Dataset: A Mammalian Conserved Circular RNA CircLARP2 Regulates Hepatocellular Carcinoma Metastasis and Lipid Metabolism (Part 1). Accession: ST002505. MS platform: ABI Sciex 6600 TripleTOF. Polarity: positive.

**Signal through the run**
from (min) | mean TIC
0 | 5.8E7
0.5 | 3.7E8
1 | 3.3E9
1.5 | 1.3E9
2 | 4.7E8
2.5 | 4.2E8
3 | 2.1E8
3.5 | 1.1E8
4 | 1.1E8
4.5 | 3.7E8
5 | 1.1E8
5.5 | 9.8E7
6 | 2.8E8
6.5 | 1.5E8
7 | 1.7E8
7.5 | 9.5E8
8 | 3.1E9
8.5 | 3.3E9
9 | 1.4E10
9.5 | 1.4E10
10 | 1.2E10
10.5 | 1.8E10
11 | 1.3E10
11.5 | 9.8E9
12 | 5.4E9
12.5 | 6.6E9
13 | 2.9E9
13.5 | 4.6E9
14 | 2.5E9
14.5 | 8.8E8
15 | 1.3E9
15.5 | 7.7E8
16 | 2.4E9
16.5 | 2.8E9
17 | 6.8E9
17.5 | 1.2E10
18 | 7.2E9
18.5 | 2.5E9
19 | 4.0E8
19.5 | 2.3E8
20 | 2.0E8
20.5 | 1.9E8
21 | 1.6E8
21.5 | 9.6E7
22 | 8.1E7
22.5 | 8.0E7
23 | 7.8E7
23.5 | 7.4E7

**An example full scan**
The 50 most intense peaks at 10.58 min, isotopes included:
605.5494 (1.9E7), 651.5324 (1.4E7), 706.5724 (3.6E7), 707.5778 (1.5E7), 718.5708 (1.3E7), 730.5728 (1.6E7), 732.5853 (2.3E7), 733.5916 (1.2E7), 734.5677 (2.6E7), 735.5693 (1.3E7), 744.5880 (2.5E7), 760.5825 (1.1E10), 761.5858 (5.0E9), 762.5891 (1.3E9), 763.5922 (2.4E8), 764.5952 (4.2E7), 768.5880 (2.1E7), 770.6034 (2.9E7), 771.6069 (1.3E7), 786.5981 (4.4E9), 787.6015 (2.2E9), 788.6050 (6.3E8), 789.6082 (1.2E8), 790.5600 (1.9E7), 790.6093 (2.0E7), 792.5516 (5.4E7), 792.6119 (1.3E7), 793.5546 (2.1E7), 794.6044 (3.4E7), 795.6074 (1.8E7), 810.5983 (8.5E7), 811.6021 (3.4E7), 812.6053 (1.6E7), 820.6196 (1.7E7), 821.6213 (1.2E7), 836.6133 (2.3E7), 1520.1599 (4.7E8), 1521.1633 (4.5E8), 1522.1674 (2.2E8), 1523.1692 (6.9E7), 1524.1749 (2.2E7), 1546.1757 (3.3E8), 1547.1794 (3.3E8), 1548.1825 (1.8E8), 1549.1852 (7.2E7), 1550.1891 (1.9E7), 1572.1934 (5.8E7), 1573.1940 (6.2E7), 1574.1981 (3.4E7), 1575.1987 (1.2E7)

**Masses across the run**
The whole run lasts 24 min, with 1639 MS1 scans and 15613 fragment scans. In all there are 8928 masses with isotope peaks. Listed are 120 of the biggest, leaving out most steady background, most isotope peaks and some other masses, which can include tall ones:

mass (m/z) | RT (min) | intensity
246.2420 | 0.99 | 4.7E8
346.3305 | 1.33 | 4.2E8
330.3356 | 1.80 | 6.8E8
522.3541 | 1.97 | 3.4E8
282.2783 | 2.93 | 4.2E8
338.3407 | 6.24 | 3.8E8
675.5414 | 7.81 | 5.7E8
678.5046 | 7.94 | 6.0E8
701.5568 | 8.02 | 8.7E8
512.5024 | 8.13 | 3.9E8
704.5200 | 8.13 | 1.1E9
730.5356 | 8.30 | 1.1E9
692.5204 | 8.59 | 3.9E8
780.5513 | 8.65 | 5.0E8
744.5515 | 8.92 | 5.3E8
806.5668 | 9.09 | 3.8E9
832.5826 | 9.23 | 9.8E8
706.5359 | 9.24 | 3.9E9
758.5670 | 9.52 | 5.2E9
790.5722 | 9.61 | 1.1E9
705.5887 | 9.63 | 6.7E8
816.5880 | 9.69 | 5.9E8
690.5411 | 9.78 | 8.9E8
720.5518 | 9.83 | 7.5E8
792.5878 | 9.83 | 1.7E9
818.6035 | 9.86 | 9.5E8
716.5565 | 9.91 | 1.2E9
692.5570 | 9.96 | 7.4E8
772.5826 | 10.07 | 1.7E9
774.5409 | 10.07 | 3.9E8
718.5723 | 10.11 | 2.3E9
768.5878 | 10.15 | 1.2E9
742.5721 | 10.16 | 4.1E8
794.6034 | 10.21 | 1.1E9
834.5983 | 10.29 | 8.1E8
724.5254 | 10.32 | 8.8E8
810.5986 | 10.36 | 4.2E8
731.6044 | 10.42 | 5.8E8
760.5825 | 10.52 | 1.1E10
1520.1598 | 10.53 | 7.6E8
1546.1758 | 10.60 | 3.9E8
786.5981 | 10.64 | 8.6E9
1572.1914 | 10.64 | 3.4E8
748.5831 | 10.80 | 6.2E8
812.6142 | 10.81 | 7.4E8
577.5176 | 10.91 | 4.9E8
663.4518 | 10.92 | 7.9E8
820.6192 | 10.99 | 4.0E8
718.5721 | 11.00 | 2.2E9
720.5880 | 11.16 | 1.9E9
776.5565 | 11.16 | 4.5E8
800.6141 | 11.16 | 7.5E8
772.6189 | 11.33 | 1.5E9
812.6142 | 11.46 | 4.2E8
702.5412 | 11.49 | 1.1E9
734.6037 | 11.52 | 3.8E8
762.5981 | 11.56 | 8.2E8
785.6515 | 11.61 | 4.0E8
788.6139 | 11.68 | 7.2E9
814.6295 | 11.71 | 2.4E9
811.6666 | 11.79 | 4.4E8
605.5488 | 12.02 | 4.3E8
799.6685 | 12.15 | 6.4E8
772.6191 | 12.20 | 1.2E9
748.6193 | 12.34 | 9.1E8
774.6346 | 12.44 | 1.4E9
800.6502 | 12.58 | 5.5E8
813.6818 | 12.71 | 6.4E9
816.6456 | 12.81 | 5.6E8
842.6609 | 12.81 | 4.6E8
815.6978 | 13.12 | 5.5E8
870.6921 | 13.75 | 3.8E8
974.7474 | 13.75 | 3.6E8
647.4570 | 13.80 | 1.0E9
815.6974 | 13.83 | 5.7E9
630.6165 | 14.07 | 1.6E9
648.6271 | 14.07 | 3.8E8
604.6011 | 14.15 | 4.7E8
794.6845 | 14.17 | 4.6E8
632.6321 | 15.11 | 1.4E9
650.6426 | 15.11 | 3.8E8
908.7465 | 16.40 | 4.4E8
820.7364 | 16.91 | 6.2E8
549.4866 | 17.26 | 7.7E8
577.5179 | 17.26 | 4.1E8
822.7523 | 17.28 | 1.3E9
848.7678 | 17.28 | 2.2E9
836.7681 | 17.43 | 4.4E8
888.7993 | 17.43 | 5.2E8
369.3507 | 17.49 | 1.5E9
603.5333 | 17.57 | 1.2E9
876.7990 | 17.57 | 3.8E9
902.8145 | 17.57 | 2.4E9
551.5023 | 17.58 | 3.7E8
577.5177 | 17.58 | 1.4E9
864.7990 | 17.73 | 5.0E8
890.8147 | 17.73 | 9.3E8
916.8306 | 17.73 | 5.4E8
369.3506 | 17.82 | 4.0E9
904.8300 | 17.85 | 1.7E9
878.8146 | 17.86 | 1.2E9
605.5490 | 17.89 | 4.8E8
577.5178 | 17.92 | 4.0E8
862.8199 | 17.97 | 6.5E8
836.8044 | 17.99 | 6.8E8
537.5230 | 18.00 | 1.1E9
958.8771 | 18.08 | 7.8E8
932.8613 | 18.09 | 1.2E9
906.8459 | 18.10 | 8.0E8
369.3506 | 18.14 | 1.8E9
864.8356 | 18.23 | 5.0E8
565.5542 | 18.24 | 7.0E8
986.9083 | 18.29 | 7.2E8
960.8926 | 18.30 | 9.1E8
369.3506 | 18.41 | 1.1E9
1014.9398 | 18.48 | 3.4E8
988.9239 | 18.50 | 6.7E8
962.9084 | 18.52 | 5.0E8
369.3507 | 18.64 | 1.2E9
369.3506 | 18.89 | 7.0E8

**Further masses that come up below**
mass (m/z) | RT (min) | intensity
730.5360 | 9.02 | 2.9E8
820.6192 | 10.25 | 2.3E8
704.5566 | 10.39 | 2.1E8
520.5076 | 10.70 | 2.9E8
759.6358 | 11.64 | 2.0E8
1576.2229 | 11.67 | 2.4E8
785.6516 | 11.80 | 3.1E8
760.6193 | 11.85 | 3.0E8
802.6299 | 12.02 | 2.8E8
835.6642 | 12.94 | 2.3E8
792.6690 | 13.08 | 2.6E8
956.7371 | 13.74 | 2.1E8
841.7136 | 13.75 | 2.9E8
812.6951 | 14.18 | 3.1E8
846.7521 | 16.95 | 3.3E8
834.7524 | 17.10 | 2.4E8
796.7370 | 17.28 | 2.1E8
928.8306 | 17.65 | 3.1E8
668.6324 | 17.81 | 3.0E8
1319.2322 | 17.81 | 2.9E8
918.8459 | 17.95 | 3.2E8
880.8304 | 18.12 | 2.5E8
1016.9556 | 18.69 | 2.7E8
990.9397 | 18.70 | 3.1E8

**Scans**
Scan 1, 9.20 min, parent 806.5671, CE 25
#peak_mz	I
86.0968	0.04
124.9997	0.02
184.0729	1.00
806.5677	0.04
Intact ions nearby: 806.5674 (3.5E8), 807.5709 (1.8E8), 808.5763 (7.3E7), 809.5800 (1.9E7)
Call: Lipid PC 38:6 (C46H80NO8P, [M+H]+); chains and positions are not fixed. (p = 0.97).
Annotated peaks:
  m/z 806.5677 C46H81NO8P+ precursor
  m/z 184.0729 C5H15NO4P+
  m/z 86.0968 C5H12N+

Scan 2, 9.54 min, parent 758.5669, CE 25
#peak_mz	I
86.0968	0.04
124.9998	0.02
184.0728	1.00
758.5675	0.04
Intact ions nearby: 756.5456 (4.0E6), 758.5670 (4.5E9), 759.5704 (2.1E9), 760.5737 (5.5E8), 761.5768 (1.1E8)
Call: Lipid PC 34:2 (C42H80NO8P, [M+H]+); chains and positions are not fixed. (p = 0.99).
Annotated peaks:
  m/z 758.5675 C42H81NO8P+ precursor
  m/z 184.0728 C5H15NO4P+

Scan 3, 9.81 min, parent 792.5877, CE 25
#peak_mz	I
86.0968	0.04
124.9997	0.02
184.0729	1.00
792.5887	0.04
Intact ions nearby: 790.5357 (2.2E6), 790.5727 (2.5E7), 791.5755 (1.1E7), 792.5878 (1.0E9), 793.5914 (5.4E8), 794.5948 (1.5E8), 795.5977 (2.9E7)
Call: Likely the lipid PC O-38:6 (C46H82NO7P, [M+H]+). (p = 0.87).
Annotated peaks:
  m/z 792.5887 C46H83NO7P+ precursor
  m/z 184.0729 C5H15NO4P+
  m/z 86.0968 C5H12N+

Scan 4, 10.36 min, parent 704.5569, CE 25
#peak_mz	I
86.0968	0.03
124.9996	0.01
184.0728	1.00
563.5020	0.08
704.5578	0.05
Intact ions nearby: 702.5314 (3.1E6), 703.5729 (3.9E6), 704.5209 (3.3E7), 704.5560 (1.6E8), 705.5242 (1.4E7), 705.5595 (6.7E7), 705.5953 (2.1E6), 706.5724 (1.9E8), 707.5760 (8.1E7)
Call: Lipid PC O-31:1 (C39H78NO7P, [M+H]+); chains and positions are not fixed. (p = 0.99).
Annotated peaks:
  m/z 704.5578 C39H79NO7P+ precursor
  m/z 563.5020 C36H67O4+
  m/z 184.0728 C5H15NO4P+

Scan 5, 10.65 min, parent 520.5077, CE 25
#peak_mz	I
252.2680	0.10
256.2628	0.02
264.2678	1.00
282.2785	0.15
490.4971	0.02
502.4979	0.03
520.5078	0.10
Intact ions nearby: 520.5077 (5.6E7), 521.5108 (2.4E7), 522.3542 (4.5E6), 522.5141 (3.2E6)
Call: The fragments point to ceramide: Cer 18:1;O2/16:0, C34H67NO3, [M+H-H2O]+.
Annotated peaks:
  m/z 520.5078 C34H66NO2+ precursor
  m/z 282.2785 C18H36NO+
  m/z 264.2678 C18H34N+
  m/z 252.2680 C17H34N+

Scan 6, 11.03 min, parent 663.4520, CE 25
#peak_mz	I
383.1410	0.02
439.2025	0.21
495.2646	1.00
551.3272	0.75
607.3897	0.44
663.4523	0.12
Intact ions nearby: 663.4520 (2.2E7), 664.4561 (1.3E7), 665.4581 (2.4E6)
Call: [M+H]+ of Tris(2,4-di-tert-butylphenyl)phosphate (C42H63O4P); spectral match. CC(C)(C)c1ccc(OP(=O)(Oc2ccc(C(C)(C)C)cc2C(C)(C)C)Oc2ccc(C(C)(C)C)cc2C(C)(C)C)c(C(C)(C)C)c1 No standard was run, so an isomer is possible.
Annotated peaks:
  m/z 663.4523 C42H64O4P+ precursor
  m/z 607.3897 C38H56O4P+ (loss of C4H8)
  m/z 551.3272 C34H48O4P+
  m/z 495.2646 C30H40O4P+
  m/z 439.2025 C26H32O4P+
  m/z 383.1410 C22H24O4P+

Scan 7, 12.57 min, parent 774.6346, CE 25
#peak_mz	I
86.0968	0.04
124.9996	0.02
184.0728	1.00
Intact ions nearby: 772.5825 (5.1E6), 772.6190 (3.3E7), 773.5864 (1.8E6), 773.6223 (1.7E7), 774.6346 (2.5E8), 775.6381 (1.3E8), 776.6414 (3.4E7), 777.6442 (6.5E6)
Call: Lipid PC O-36:1 (C44H88NO7P, [M+H]+); chains and positions are not fixed. (p = 0.99).
Annotated peaks:
  m/z 184.0728 C5H15NO4P+
  m/z 86.0968 C5H12N+

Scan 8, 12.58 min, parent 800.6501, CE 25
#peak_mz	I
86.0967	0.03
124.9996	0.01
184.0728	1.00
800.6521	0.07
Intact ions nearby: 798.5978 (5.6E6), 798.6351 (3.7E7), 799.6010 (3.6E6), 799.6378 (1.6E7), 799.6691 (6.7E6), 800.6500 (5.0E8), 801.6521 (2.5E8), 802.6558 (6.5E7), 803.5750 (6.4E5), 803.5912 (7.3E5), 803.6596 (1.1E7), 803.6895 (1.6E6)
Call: Likely the lipid PC O-38:2 (C46H90NO7P, [M+H]+). (p = 0.89).
Annotated peaks:
  m/z 800.6521 C46H91NO7P+ precursor
  m/z 184.0728 C5H15NO4P+

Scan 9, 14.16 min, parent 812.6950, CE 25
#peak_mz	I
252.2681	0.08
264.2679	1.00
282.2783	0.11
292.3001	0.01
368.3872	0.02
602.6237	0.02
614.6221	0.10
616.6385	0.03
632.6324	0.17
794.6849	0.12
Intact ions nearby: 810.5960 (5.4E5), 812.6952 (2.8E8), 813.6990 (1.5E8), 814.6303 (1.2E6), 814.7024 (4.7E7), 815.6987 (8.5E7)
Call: [M+H]+ of HexCer 18:1;O2/24:0, C48H93NO8 (rule-based lipid annotation).
Annotated peaks:
  m/z 794.6849 C48H92NO7+ (loss of H2O)
  m/z 632.6324 C42H82NO2+
  m/z 614.6221 C42H80NO+
  m/z 282.2783 C18H36NO+
  m/z 264.2679 C18H34N+
  m/z 252.2681 C17H34N+

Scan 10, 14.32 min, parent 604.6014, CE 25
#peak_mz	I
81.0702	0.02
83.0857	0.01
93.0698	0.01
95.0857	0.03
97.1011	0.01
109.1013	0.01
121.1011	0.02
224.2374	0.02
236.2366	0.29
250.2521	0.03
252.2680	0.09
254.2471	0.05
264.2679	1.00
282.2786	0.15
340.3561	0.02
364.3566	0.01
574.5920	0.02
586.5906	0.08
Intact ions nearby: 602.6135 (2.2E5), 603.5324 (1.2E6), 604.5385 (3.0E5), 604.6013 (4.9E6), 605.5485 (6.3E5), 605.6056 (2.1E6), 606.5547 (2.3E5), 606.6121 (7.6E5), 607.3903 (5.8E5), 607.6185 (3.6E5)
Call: Lipid: Cer 18:1;O2/22:0 (C40H79NO3, [M+H-H2O]+).
Annotated peaks:
  m/z 586.5906 C40H76NO+ (loss of H2O)
  m/z 282.2786 C18H36NO+
  m/z 264.2679 C18H34N+
  m/z 254.2471 C16H32NO+
  m/z 252.2680 C17H34N+
  m/z 236.2366 C16H30N+

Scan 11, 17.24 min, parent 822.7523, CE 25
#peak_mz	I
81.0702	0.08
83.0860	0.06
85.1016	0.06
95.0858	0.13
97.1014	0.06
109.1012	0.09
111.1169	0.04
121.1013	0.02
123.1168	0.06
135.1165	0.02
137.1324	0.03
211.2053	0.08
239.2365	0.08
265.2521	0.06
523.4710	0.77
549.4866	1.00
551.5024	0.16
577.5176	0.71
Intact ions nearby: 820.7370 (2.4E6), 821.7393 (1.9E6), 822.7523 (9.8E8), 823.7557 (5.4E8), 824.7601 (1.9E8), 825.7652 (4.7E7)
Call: triacylglycerol; TG 48:1; C51H96O6; [M+NH4]+.
Annotated peaks:
  m/z 577.5176 C37H69O4+
  m/z 551.5024 C35H67O4+
  m/z 549.4866 C35H65O4+
  m/z 523.4710 C33H63O4+
  m/z 265.2521 C18H33O+
  m/z 239.2365 C16H31O+
  m/z 211.2053 C14H27O+
  m/z 123.1168 C9H15+
  m/z 109.1012 C8H13+
  m/z 97.1014 C7H13+
  m/z 95.0858 C7H11+
  m/z 85.1016 C6H13+
  m/z 83.0860 C6H11+
  m/z 81.0702 C6H9+

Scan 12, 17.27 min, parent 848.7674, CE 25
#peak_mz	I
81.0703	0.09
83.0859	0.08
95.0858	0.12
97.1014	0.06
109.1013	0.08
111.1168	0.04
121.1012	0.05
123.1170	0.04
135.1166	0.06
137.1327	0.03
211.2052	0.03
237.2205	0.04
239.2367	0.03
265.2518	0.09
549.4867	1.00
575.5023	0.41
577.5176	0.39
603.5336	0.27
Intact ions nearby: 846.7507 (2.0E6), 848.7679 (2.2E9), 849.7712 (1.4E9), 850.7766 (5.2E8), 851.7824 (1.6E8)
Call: [M+NH4]+ of TG 50:2, C53H98O6 (rule-based lipid annotation).
Annotated peaks:
  m/z 603.5336 C39H71O4+
  m/z 577.5176 C37H69O4+
  m/z 575.5023 C37H67O4+
  m/z 549.4867 C35H65O4+
  m/z 265.2518 C18H33O+
  m/z 135.1166 C10H15+
  m/z 123.1170 C9H15+
  m/z 121.1012 C9H13+
  m/z 109.1013 C8H13+
  m/z 97.1014 C7H13+
  m/z 95.0858 C7H11+
  m/z 83.0859 C6H11+
  m/z 81.0703 C6H9+

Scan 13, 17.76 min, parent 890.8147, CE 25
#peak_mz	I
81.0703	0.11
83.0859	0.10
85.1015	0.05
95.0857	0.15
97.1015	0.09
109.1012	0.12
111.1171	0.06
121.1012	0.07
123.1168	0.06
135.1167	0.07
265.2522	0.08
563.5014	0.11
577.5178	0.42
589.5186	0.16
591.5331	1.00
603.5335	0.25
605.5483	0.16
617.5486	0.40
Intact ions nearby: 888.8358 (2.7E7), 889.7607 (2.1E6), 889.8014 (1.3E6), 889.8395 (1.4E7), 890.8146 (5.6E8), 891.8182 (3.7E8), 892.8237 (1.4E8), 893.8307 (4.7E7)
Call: Lipid: TG 53:2 (C56H104O6, [M+NH4]+).
Annotated peaks:
  m/z 603.5335 C39H71O4+
  m/z 591.5331 C38H71O4+
  m/z 589.5186 C38H69O4+
  m/z 577.5178 C37H69O4+
  m/z 265.2522 C18H33O+
  m/z 135.1167 C10H15+
  m/z 123.1168 C9H15+
  m/z 121.1012 C9H13+
  m/z 111.1171 C8H15+
  m/z 109.1012 C8H13+
  m/z 97.1015 C7H13+
  m/z 95.0857 C7H11+
  m/z 85.1015 C6H13+
  m/z 83.0859 C6H11+
  m/z 81.0703 C6H9+

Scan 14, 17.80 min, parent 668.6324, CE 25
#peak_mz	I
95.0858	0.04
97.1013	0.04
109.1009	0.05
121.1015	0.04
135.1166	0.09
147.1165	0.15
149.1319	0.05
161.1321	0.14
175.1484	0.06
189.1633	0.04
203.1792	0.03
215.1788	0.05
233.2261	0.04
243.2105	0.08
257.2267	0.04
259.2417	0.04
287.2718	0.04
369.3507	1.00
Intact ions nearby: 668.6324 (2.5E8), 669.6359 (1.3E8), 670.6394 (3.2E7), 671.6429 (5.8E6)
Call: Fragments are those of a cholesteryl ester. Mass fits CE 18:1, C45H78O2, as [M+NH4]+. The chain is known only by its carbons and double bonds.
Annotated peaks:
  m/z 369.3507 C27H45+
  m/z 259.2417 C19H31+
  m/z 243.2105 C18H27+
  m/z 233.2261 C17H29+
  m/z 215.1788 C16H23+
  m/z 189.1633 C14H21+
  m/z 175.1484 C13H19+
  m/z 161.1321 C12H17+
  m/z 149.1319 C11H17+
  m/z 147.1165 C11H15+
  m/z 135.1166 C10H15+
  m/z 109.1009 C8H13+
  m/z 95.0858 C7H11+

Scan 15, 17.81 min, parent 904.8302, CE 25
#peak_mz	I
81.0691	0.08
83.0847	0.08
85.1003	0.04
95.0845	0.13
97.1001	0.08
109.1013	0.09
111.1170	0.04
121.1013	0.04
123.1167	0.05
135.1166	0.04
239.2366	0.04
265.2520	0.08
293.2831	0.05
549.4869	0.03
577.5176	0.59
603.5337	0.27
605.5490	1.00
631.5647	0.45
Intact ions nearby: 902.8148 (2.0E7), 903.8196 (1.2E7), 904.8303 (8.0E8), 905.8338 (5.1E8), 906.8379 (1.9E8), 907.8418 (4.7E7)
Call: Lipid: TG 54:2 (C57H106O6, [M+NH4]+). Only the total of carbons and double bonds is known.
Annotated peaks:
  m/z 631.5647 C41H75O4+
  m/z 605.5490 C39H73O4+
  m/z 603.5337 C39H71O4+
  m/z 577.5176 C37H69O4+
  m/z 293.2831 C20H37O+
  m/z 265.2520 C18H33O+
  m/z 239.2366 C16H31O+
  m/z 135.1166 C10H15+
  m/z 123.1167 C9H15+
  m/z 121.1013 C9H13+
  m/z 109.1013 C8H13+
  m/z 85.1003 C6H13+
  m/z 83.0847 C6H11+
  m/z 81.0691 C6H9+

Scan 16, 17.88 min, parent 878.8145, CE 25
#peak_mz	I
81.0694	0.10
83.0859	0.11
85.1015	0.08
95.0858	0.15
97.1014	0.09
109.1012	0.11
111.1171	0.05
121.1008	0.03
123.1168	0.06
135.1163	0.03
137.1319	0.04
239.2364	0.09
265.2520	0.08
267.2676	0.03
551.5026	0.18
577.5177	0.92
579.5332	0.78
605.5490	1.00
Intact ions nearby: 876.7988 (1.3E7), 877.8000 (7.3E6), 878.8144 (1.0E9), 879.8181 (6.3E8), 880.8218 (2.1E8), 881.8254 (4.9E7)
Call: Level 3: TG 52:1 | C55H104O6 | [M+NH4]+.
Annotated peaks:
  m/z 605.5490 C39H73O4+
  m/z 579.5332 C37H71O4+
  m/z 577.5177 C37H69O4+
  m/z 551.5026 C35H67O4+
  m/z 265.2520 C18H33O+
  m/z 239.2364 C16H31O+
  m/z 123.1168 C9H15+
  m/z 111.1171 C8H15+
  m/z 109.1012 C8H13+
  m/z 97.1014 C7H13+
  m/z 95.0858 C7H11+
  m/z 85.1015 C6H13+
  m/z 83.0859 C6H11+
  m/z 81.0694 C6H9+

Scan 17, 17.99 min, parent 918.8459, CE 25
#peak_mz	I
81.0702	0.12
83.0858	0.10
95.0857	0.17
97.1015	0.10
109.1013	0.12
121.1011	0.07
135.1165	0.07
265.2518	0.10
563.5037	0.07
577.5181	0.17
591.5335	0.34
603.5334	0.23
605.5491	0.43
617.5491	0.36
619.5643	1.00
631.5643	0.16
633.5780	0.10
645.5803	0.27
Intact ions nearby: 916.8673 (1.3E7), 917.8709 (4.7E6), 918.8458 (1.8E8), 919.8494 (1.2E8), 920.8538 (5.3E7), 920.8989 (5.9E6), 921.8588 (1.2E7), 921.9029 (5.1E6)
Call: Lipid: TG 55:2 (C58H108O6, [M+NH4]+). Only the total of carbons and double bonds is known.
Annotated peaks:
  m/z 645.5803 C42H77O4+
  m/z 617.5491 C40H73O4+
  m/z 605.5491 C39H73O4+
  m/z 603.5334 C39H71O4+
  m/z 591.5335 C38H71O4+
  m/z 577.5181 C37H69O4+
  m/z 563.5037 C36H67O4+
  m/z 265.2518 C18H33O+
  m/z 135.1165 C10H15+
  m/z 121.1011 C9H13+
  m/z 109.1013 C8H13+
  m/z 97.1015 C7H13+
  m/z 95.0857 C7H11+
  m/z 83.0858 C6H11+
  m/z 81.0702 C6H9+

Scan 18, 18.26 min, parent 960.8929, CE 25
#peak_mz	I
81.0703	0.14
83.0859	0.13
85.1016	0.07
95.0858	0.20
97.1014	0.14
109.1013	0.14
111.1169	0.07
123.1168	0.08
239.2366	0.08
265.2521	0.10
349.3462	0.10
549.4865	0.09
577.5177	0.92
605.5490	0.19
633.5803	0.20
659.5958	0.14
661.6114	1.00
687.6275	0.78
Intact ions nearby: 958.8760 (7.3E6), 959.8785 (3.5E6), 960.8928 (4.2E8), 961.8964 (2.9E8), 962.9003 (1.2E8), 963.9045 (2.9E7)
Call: [M+NH4]+ of TG 58:2, C61H114O6 (rule-based lipid annotation).
Annotated peaks:
  m/z 687.6275 C45H83O4+
  m/z 661.6114 C43H81O4+
  m/z 659.5958 C43H79O4+
  m/z 633.5803 C41H77O4+
  m/z 605.5490 C39H73O4+
  m/z 577.5177 C37H69O4+
  m/z 549.4865 C35H65O4+
  m/z 349.3462 C24H45O+
  m/z 265.2521 C18H33O+
  m/z 239.2366 C16H31O+
  m/z 123.1168 C9H15+
  m/z 111.1169 C8H15+
  m/z 109.1013 C8H13+
  m/z 97.1014 C7H13+
  m/z 95.0858 C7H11+
  m/z 85.1016 C6H13+
  m/z 83.0859 C6H11+
  m/z 81.0703 C6H9+

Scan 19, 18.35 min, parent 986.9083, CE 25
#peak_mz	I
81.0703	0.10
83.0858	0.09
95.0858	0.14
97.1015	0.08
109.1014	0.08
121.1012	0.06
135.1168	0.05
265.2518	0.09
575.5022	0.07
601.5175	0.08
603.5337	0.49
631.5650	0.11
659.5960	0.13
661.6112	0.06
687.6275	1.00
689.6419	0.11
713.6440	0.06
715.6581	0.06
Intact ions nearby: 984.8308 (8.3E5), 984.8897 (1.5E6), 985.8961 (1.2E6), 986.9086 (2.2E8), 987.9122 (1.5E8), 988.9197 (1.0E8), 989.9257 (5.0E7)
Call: [M+NH4]+ of TG 60:3, C63H116O6 (rule-based lipid annotation).
Annotated peaks:
  m/z 715.6581 C47H87O4+
  m/z 713.6440 C47H85O4+
  m/z 687.6275 C45H83O4+
  m/z 661.6112 C43H81O4+
  m/z 659.5960 C43H79O4+
  m/z 631.5650 C41H75O4+
  m/z 603.5337 C39H71O4+
  m/z 601.5175 C39H69O4+
  m/z 575.5022 C37H67O4+
  m/z 265.2518 C18H33O+
  m/z 135.1168 C10H15+
  m/z 121.1012 C9H13+
  m/z 109.1014 C8H13+
  m/z 97.1015 C7H13+
  m/z 95.0858 C7H11+
  m/z 83.0858 C6H11+
  m/z 81.0703 C6H9+

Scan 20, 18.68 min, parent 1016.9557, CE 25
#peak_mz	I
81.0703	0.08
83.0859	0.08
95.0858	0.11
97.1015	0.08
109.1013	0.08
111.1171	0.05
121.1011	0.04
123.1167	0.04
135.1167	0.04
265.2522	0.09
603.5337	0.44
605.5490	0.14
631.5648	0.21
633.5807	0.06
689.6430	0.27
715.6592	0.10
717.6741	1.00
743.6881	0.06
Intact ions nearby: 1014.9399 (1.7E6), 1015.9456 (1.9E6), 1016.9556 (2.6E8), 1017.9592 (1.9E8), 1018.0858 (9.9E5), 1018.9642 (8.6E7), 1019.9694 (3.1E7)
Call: [M+NH4]+ of TG 62:2, C65H122O6 (rule-based lipid annotation). Sum composition; the individual chains are not resolved.
Annotated peaks:
  m/z 717.6741 C47H89O4+
  m/z 715.6592 C47H87O4+
  m/z 689.6430 C45H85O4+
  m/z 633.5807 C41H77O4+
  m/z 631.5648 C41H75O4+
  m/z 605.5490 C39H73O4+
  m/z 603.5337 C39H71O4+
  m/z 265.2522 C18H33O+
  m/z 135.1167 C10H15+
  m/z 123.1167 C9H15+
  m/z 121.1011 C9H13+
  m/z 111.1171 C8H15+
  m/z 109.1013 C8H13+
  m/z 97.1015 C7H13+
  m/z 95.0858 C7H11+
  m/z 83.0859 C6H11+
  m/z 81.0703 C6H9+

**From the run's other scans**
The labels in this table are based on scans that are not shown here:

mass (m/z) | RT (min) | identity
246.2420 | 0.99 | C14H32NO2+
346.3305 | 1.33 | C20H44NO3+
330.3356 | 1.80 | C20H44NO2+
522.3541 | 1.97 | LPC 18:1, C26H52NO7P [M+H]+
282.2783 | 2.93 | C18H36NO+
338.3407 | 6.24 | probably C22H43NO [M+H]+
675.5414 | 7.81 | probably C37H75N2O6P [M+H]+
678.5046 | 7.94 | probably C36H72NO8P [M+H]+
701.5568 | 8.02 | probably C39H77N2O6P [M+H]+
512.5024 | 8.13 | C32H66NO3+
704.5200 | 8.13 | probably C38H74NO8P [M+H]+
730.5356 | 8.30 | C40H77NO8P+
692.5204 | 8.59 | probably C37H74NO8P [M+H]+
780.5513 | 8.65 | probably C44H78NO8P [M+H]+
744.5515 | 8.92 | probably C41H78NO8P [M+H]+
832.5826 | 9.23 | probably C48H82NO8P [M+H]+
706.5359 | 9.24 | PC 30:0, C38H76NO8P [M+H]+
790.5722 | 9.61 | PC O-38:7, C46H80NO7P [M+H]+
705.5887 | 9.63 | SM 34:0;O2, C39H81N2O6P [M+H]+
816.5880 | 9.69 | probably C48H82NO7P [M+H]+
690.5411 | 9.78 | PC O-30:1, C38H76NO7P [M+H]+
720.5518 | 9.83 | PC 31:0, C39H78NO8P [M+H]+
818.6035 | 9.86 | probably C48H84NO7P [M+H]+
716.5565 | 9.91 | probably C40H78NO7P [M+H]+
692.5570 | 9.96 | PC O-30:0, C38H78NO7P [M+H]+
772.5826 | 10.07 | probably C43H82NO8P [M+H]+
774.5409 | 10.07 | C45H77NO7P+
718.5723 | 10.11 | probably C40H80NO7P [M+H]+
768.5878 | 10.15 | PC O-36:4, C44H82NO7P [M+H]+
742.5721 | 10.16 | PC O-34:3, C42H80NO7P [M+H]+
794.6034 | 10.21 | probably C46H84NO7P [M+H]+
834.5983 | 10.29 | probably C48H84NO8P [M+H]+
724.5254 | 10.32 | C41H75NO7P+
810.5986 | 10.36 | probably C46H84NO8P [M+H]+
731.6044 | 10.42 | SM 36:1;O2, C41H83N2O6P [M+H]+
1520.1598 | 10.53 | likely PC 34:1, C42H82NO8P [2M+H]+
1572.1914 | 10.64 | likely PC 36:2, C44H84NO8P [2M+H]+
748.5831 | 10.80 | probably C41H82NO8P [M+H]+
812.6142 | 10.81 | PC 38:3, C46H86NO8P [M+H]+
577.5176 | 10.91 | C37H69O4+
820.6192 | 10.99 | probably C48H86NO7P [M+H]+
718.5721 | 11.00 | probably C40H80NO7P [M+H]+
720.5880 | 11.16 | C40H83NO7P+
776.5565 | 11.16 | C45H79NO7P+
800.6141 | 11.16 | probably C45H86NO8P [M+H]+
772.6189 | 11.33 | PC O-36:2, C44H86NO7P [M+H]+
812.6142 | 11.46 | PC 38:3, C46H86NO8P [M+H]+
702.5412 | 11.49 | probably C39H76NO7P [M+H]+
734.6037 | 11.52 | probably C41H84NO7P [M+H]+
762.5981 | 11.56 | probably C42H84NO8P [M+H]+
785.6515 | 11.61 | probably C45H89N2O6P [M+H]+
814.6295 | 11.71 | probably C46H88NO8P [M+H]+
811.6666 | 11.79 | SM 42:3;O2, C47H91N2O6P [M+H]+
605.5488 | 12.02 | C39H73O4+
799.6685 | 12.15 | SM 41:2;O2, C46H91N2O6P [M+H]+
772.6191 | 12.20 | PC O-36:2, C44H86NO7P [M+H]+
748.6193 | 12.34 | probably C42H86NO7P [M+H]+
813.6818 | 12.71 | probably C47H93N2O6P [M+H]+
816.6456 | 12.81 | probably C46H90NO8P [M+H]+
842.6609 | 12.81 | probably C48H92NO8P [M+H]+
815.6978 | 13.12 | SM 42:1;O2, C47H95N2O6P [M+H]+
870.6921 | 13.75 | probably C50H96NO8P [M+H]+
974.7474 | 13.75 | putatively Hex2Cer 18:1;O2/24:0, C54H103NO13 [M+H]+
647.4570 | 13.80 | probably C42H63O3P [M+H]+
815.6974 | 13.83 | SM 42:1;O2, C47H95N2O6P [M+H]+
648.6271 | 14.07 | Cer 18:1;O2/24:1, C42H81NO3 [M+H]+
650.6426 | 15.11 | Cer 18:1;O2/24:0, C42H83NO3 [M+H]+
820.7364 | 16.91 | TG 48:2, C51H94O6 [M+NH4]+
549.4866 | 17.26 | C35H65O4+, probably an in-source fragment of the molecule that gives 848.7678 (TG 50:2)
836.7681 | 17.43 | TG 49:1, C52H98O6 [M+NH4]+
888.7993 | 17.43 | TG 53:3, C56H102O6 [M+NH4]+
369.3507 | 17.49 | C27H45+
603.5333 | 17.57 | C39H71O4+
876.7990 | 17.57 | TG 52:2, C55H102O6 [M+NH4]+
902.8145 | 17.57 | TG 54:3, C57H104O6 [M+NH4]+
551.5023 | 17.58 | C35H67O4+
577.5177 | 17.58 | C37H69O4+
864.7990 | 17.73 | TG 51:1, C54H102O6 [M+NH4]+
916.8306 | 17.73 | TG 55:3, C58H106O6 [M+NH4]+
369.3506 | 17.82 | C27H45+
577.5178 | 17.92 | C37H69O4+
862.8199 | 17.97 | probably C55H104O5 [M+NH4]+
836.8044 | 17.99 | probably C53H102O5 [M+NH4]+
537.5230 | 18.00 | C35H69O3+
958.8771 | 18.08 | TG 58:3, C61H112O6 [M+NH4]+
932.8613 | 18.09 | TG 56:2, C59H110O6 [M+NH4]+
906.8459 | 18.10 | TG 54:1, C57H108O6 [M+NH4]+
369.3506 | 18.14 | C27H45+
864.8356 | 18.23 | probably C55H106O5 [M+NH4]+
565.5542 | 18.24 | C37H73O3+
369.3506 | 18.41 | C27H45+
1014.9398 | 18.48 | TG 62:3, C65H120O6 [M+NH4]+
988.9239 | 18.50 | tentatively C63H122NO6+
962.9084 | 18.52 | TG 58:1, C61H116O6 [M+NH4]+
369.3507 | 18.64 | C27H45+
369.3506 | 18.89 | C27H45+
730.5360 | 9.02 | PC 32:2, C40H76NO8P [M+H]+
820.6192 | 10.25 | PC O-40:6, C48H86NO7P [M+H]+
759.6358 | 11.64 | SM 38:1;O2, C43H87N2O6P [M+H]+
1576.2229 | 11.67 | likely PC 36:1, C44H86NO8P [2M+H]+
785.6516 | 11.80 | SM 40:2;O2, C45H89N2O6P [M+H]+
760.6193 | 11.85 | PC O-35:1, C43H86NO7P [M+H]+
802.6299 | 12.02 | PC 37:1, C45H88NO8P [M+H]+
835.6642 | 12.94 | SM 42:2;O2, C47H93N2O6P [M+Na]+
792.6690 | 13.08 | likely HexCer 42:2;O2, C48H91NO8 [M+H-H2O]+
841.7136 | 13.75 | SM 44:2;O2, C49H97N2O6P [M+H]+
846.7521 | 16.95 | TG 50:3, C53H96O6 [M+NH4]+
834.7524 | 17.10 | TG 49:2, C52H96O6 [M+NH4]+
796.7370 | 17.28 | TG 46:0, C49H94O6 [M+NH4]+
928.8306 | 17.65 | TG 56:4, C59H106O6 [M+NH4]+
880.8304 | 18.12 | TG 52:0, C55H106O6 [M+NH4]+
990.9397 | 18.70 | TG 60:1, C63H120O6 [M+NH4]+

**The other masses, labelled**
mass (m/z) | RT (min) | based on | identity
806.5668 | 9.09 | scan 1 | PC 38:6, C46H80NO8P [M+H]+
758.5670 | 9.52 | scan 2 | PC 34:2, C42H80NO8P [M+H]+
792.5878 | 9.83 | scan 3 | likely PC O-38:6, C46H82NO7P [M+H]+
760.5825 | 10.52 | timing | probably [M+H]+ of the molecule that gives 1520.1598 (likely PC 34:1)
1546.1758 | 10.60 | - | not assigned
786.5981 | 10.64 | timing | probably [M+H]+ of the molecule that gives 1572.1914 (likely PC 36:2)
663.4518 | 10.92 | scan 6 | putatively Tris(2,4-di-tert-butylphenyl)phosphate, C42H63O4P [M+H]+, usually a lab contaminant
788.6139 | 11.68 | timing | probably [M+H]+ of the molecule that gives 1576.2229 (likely PC 36:1)
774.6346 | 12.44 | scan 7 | PC O-36:1, C44H88NO7P [M+H]+
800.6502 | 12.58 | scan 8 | likely PC O-38:2, C46H90NO7P [M+H]+
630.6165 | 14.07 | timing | probably [M+H-H2O]+ of the molecule that gives 648.6271 (Cer 18:1;O2/24:1)
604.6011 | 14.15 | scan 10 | Cer 18:1;O2/22:0, C40H79NO3 [M+H-H2O]+
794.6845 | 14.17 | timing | probably [M+H-H2O]+ of the molecule that gives 812.6951 (HexCer 18:1;O2/24:0)
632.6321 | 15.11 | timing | probably [M+H-H2O]+ of the molecule that gives 650.6426 (Cer 18:1;O2/24:0)
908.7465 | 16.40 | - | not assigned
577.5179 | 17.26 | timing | probably an in-source fragment of the molecule that gives 848.7678 (TG 50:2)
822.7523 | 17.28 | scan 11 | TG 48:1, C51H96O6 [M+NH4]+
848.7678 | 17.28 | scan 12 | TG 50:2, C53H98O6 [M+NH4]+
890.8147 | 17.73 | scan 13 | TG 53:2, C56H104O6 [M+NH4]+
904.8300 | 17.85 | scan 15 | TG 54:2, C57H106O6 [M+NH4]+
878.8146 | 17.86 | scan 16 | TG 52:1, C55H104O6 [M+NH4]+
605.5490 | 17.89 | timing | probably an in-source fragment of the molecule that gives 878.8146 (TG 52:1)
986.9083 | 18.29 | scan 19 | TG 60:3, C63H116O6 [M+NH4]+
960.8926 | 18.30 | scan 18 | TG 58:2, C61H114O6 [M+NH4]+
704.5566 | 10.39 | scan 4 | PC O-31:1, C39H78NO7P [M+H]+
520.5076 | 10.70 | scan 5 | Cer 18:1;O2/16:0, C34H67NO3 [M+H-H2O]+
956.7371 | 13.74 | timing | probably [M+H-H2O]+ of the molecule that gives 974.7474 (putatively Hex2Cer 18:1;O2/24:0)
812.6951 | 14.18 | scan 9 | HexCer 18:1;O2/24:0, C48H93NO8 [M+H]+
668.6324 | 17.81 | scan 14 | CE 18:1, C45H78O2 [M+NH4]+
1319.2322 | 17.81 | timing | probably [2M+NH4]+ of the molecule that gives 668.6324 (CE 18:1)
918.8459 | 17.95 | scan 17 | TG 55:2, C58H108O6 [M+NH4]+
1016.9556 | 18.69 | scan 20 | TG 62:2, C65H122O6 [M+NH4]+

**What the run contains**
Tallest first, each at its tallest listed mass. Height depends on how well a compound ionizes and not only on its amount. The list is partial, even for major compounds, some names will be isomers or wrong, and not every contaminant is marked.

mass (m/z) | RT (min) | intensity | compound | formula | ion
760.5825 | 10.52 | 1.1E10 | likely PC 34:1 | C42H82NO8P | probably [M+H]+
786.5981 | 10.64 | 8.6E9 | likely PC 36:2 | C44H84NO8P | probably [M+H]+
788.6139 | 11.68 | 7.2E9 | likely PC 36:1 | C44H86NO8P | probably [M+H]+
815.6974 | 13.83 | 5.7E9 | SM 42:1;O2 | C47H95N2O6P | [M+H]+
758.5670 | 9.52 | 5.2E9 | PC 34:2 | C42H80NO8P | [M+H]+
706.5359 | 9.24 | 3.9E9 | PC 30:0 | C38H76NO8P | [M+H]+
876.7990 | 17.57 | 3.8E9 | TG 52:2 | C55H102O6 | [M+NH4]+
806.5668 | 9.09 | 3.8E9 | PC 38:6 | C46H80NO8P | [M+H]+
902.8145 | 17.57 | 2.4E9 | TG 54:3 | C57H104O6 | [M+NH4]+
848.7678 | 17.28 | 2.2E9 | TG 50:2 | C53H98O6 | [M+NH4]+
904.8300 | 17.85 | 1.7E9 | TG 54:2 | C57H106O6 | [M+NH4]+
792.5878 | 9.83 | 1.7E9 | likely PC O-38:6 | C46H82NO7P | [M+H]+
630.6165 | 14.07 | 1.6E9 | Cer 18:1;O2/24:1 | C42H81NO3 | probably [M+H-H2O]+
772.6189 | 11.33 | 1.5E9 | PC O-36:2 | C44H86NO7P | [M+H]+
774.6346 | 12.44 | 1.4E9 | PC O-36:1 | C44H88NO7P | [M+H]+
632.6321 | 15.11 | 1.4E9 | Cer 18:1;O2/24:0 | C42H83NO3 | probably [M+H-H2O]+
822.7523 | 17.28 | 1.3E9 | TG 48:1 | C51H96O6 | [M+NH4]+
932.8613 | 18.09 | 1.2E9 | TG 56:2 | C59H110O6 | [M+NH4]+
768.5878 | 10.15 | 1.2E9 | PC O-36:4 | C44H82NO7P | [M+H]+
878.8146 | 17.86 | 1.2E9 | TG 52:1 | C55H104O6 | [M+NH4]+
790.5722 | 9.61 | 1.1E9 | PC O-38:7 | C46H80NO7P | [M+H]+
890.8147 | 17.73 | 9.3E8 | TG 53:2 | C56H104O6 | [M+NH4]+
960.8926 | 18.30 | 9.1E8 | TG 58:2 | C61H114O6 | [M+NH4]+
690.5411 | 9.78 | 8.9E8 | PC O-30:1 | C38H76NO7P | [M+H]+
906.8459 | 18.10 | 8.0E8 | TG 54:1 | C57H108O6 | [M+NH4]+
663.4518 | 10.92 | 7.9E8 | putatively Tris(2,4-di-tert-butylphenyl)phosphate, usually a lab contaminant | C42H63O4P | [M+H]+
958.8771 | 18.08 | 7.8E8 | TG 58:3 | C61H112O6 | [M+NH4]+
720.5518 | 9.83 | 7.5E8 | PC 31:0 | C39H78NO8P | [M+H]+
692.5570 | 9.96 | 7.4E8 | PC O-30:0 | C38H78NO7P | [M+H]+
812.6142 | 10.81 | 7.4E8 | PC 38:3 | C46H86NO8P | [M+H]+
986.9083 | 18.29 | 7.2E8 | TG 60:3 | C63H116O6 | [M+NH4]+
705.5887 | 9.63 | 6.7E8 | SM 34:0;O2 | C39H81N2O6P | [M+H]+
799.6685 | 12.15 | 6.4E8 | SM 41:2;O2 | C46H91N2O6P | [M+H]+
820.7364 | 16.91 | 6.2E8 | TG 48:2 | C51H94O6 | [M+NH4]+
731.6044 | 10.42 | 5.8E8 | SM 36:1;O2 | C41H83N2O6P | [M+H]+
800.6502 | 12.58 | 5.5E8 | likely PC O-38:2 | C46H90NO7P | [M+H]+
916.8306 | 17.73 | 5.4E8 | TG 55:3 | C58H106O6 | [M+NH4]+
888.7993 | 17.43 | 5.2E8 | TG 53:3 | C56H102O6 | [M+NH4]+
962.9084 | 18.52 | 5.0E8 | TG 58:1 | C61H116O6 | [M+NH4]+
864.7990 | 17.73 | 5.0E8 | TG 51:1 | C54H102O6 | [M+NH4]+
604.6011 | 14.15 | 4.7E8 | Cer 18:1;O2/22:0 | C40H79NO3 | [M+H-H2O]+
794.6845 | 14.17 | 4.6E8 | HexCer 18:1;O2/24:0 | C48H93NO8 | probably [M+H-H2O]+
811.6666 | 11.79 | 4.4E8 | SM 42:3;O2 | C47H91N2O6P | [M+H]+
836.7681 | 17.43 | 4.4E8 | TG 49:1 | C52H98O6 | [M+NH4]+
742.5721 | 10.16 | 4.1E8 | PC O-34:3 | C42H80NO7P | [M+H]+
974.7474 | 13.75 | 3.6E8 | putatively Hex2Cer 18:1;O2/24:0 | C54H103NO13 | [M+H]+
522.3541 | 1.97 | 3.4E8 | LPC 18:1 | C26H52NO7P | [M+H]+
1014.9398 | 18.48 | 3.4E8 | TG 62:3 | C65H120O6 | [M+NH4]+
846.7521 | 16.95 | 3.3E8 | TG 50:3 | C53H96O6 | [M+NH4]+
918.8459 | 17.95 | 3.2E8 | TG 55:2 | C58H108O6 | [M+NH4]+
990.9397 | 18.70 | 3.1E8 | TG 60:1 | C63H120O6 | [M+NH4]+
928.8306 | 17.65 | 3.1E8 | TG 56:4 | C59H106O6 | [M+NH4]+
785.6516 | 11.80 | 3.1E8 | SM 40:2;O2 | C45H89N2O6P | [M+H]+
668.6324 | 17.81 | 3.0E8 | CE 18:1 | C45H78O2 | [M+NH4]+
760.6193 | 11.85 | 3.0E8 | PC O-35:1 | C43H86NO7P | [M+H]+
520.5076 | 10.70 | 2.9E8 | Cer 18:1;O2/16:0 | C34H67NO3 | [M+H-H2O]+
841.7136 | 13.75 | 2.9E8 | SM 44:2;O2 | C49H97N2O6P | [M+H]+
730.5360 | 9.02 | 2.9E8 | PC 32:2 | C40H76NO8P | [M+H]+
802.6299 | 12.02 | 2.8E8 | PC 37:1 | C45H88NO8P | [M+H]+
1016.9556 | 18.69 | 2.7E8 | TG 62:2 | C65H122O6 | [M+NH4]+
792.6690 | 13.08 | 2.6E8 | likely HexCer 42:2;O2 | C48H91NO8 | [M+H-H2O]+
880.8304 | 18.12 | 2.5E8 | TG 52:0 | C55H106O6 | [M+NH4]+
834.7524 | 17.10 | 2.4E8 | TG 49:2 | C52H96O6 | [M+NH4]+
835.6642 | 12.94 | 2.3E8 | SM 42:2;O2 | C47H93N2O6P | [M+Na]+
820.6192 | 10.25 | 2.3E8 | PC O-40:6 | C48H86NO7P | [M+H]+
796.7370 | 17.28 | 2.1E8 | TG 46:0 | C49H94O6 | [M+NH4]+
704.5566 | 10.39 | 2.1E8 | PC O-31:1 | C39H78NO7P | [M+H]+
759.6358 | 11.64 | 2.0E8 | SM 38:1;O2 | C43H87N2O6P | [M+H]+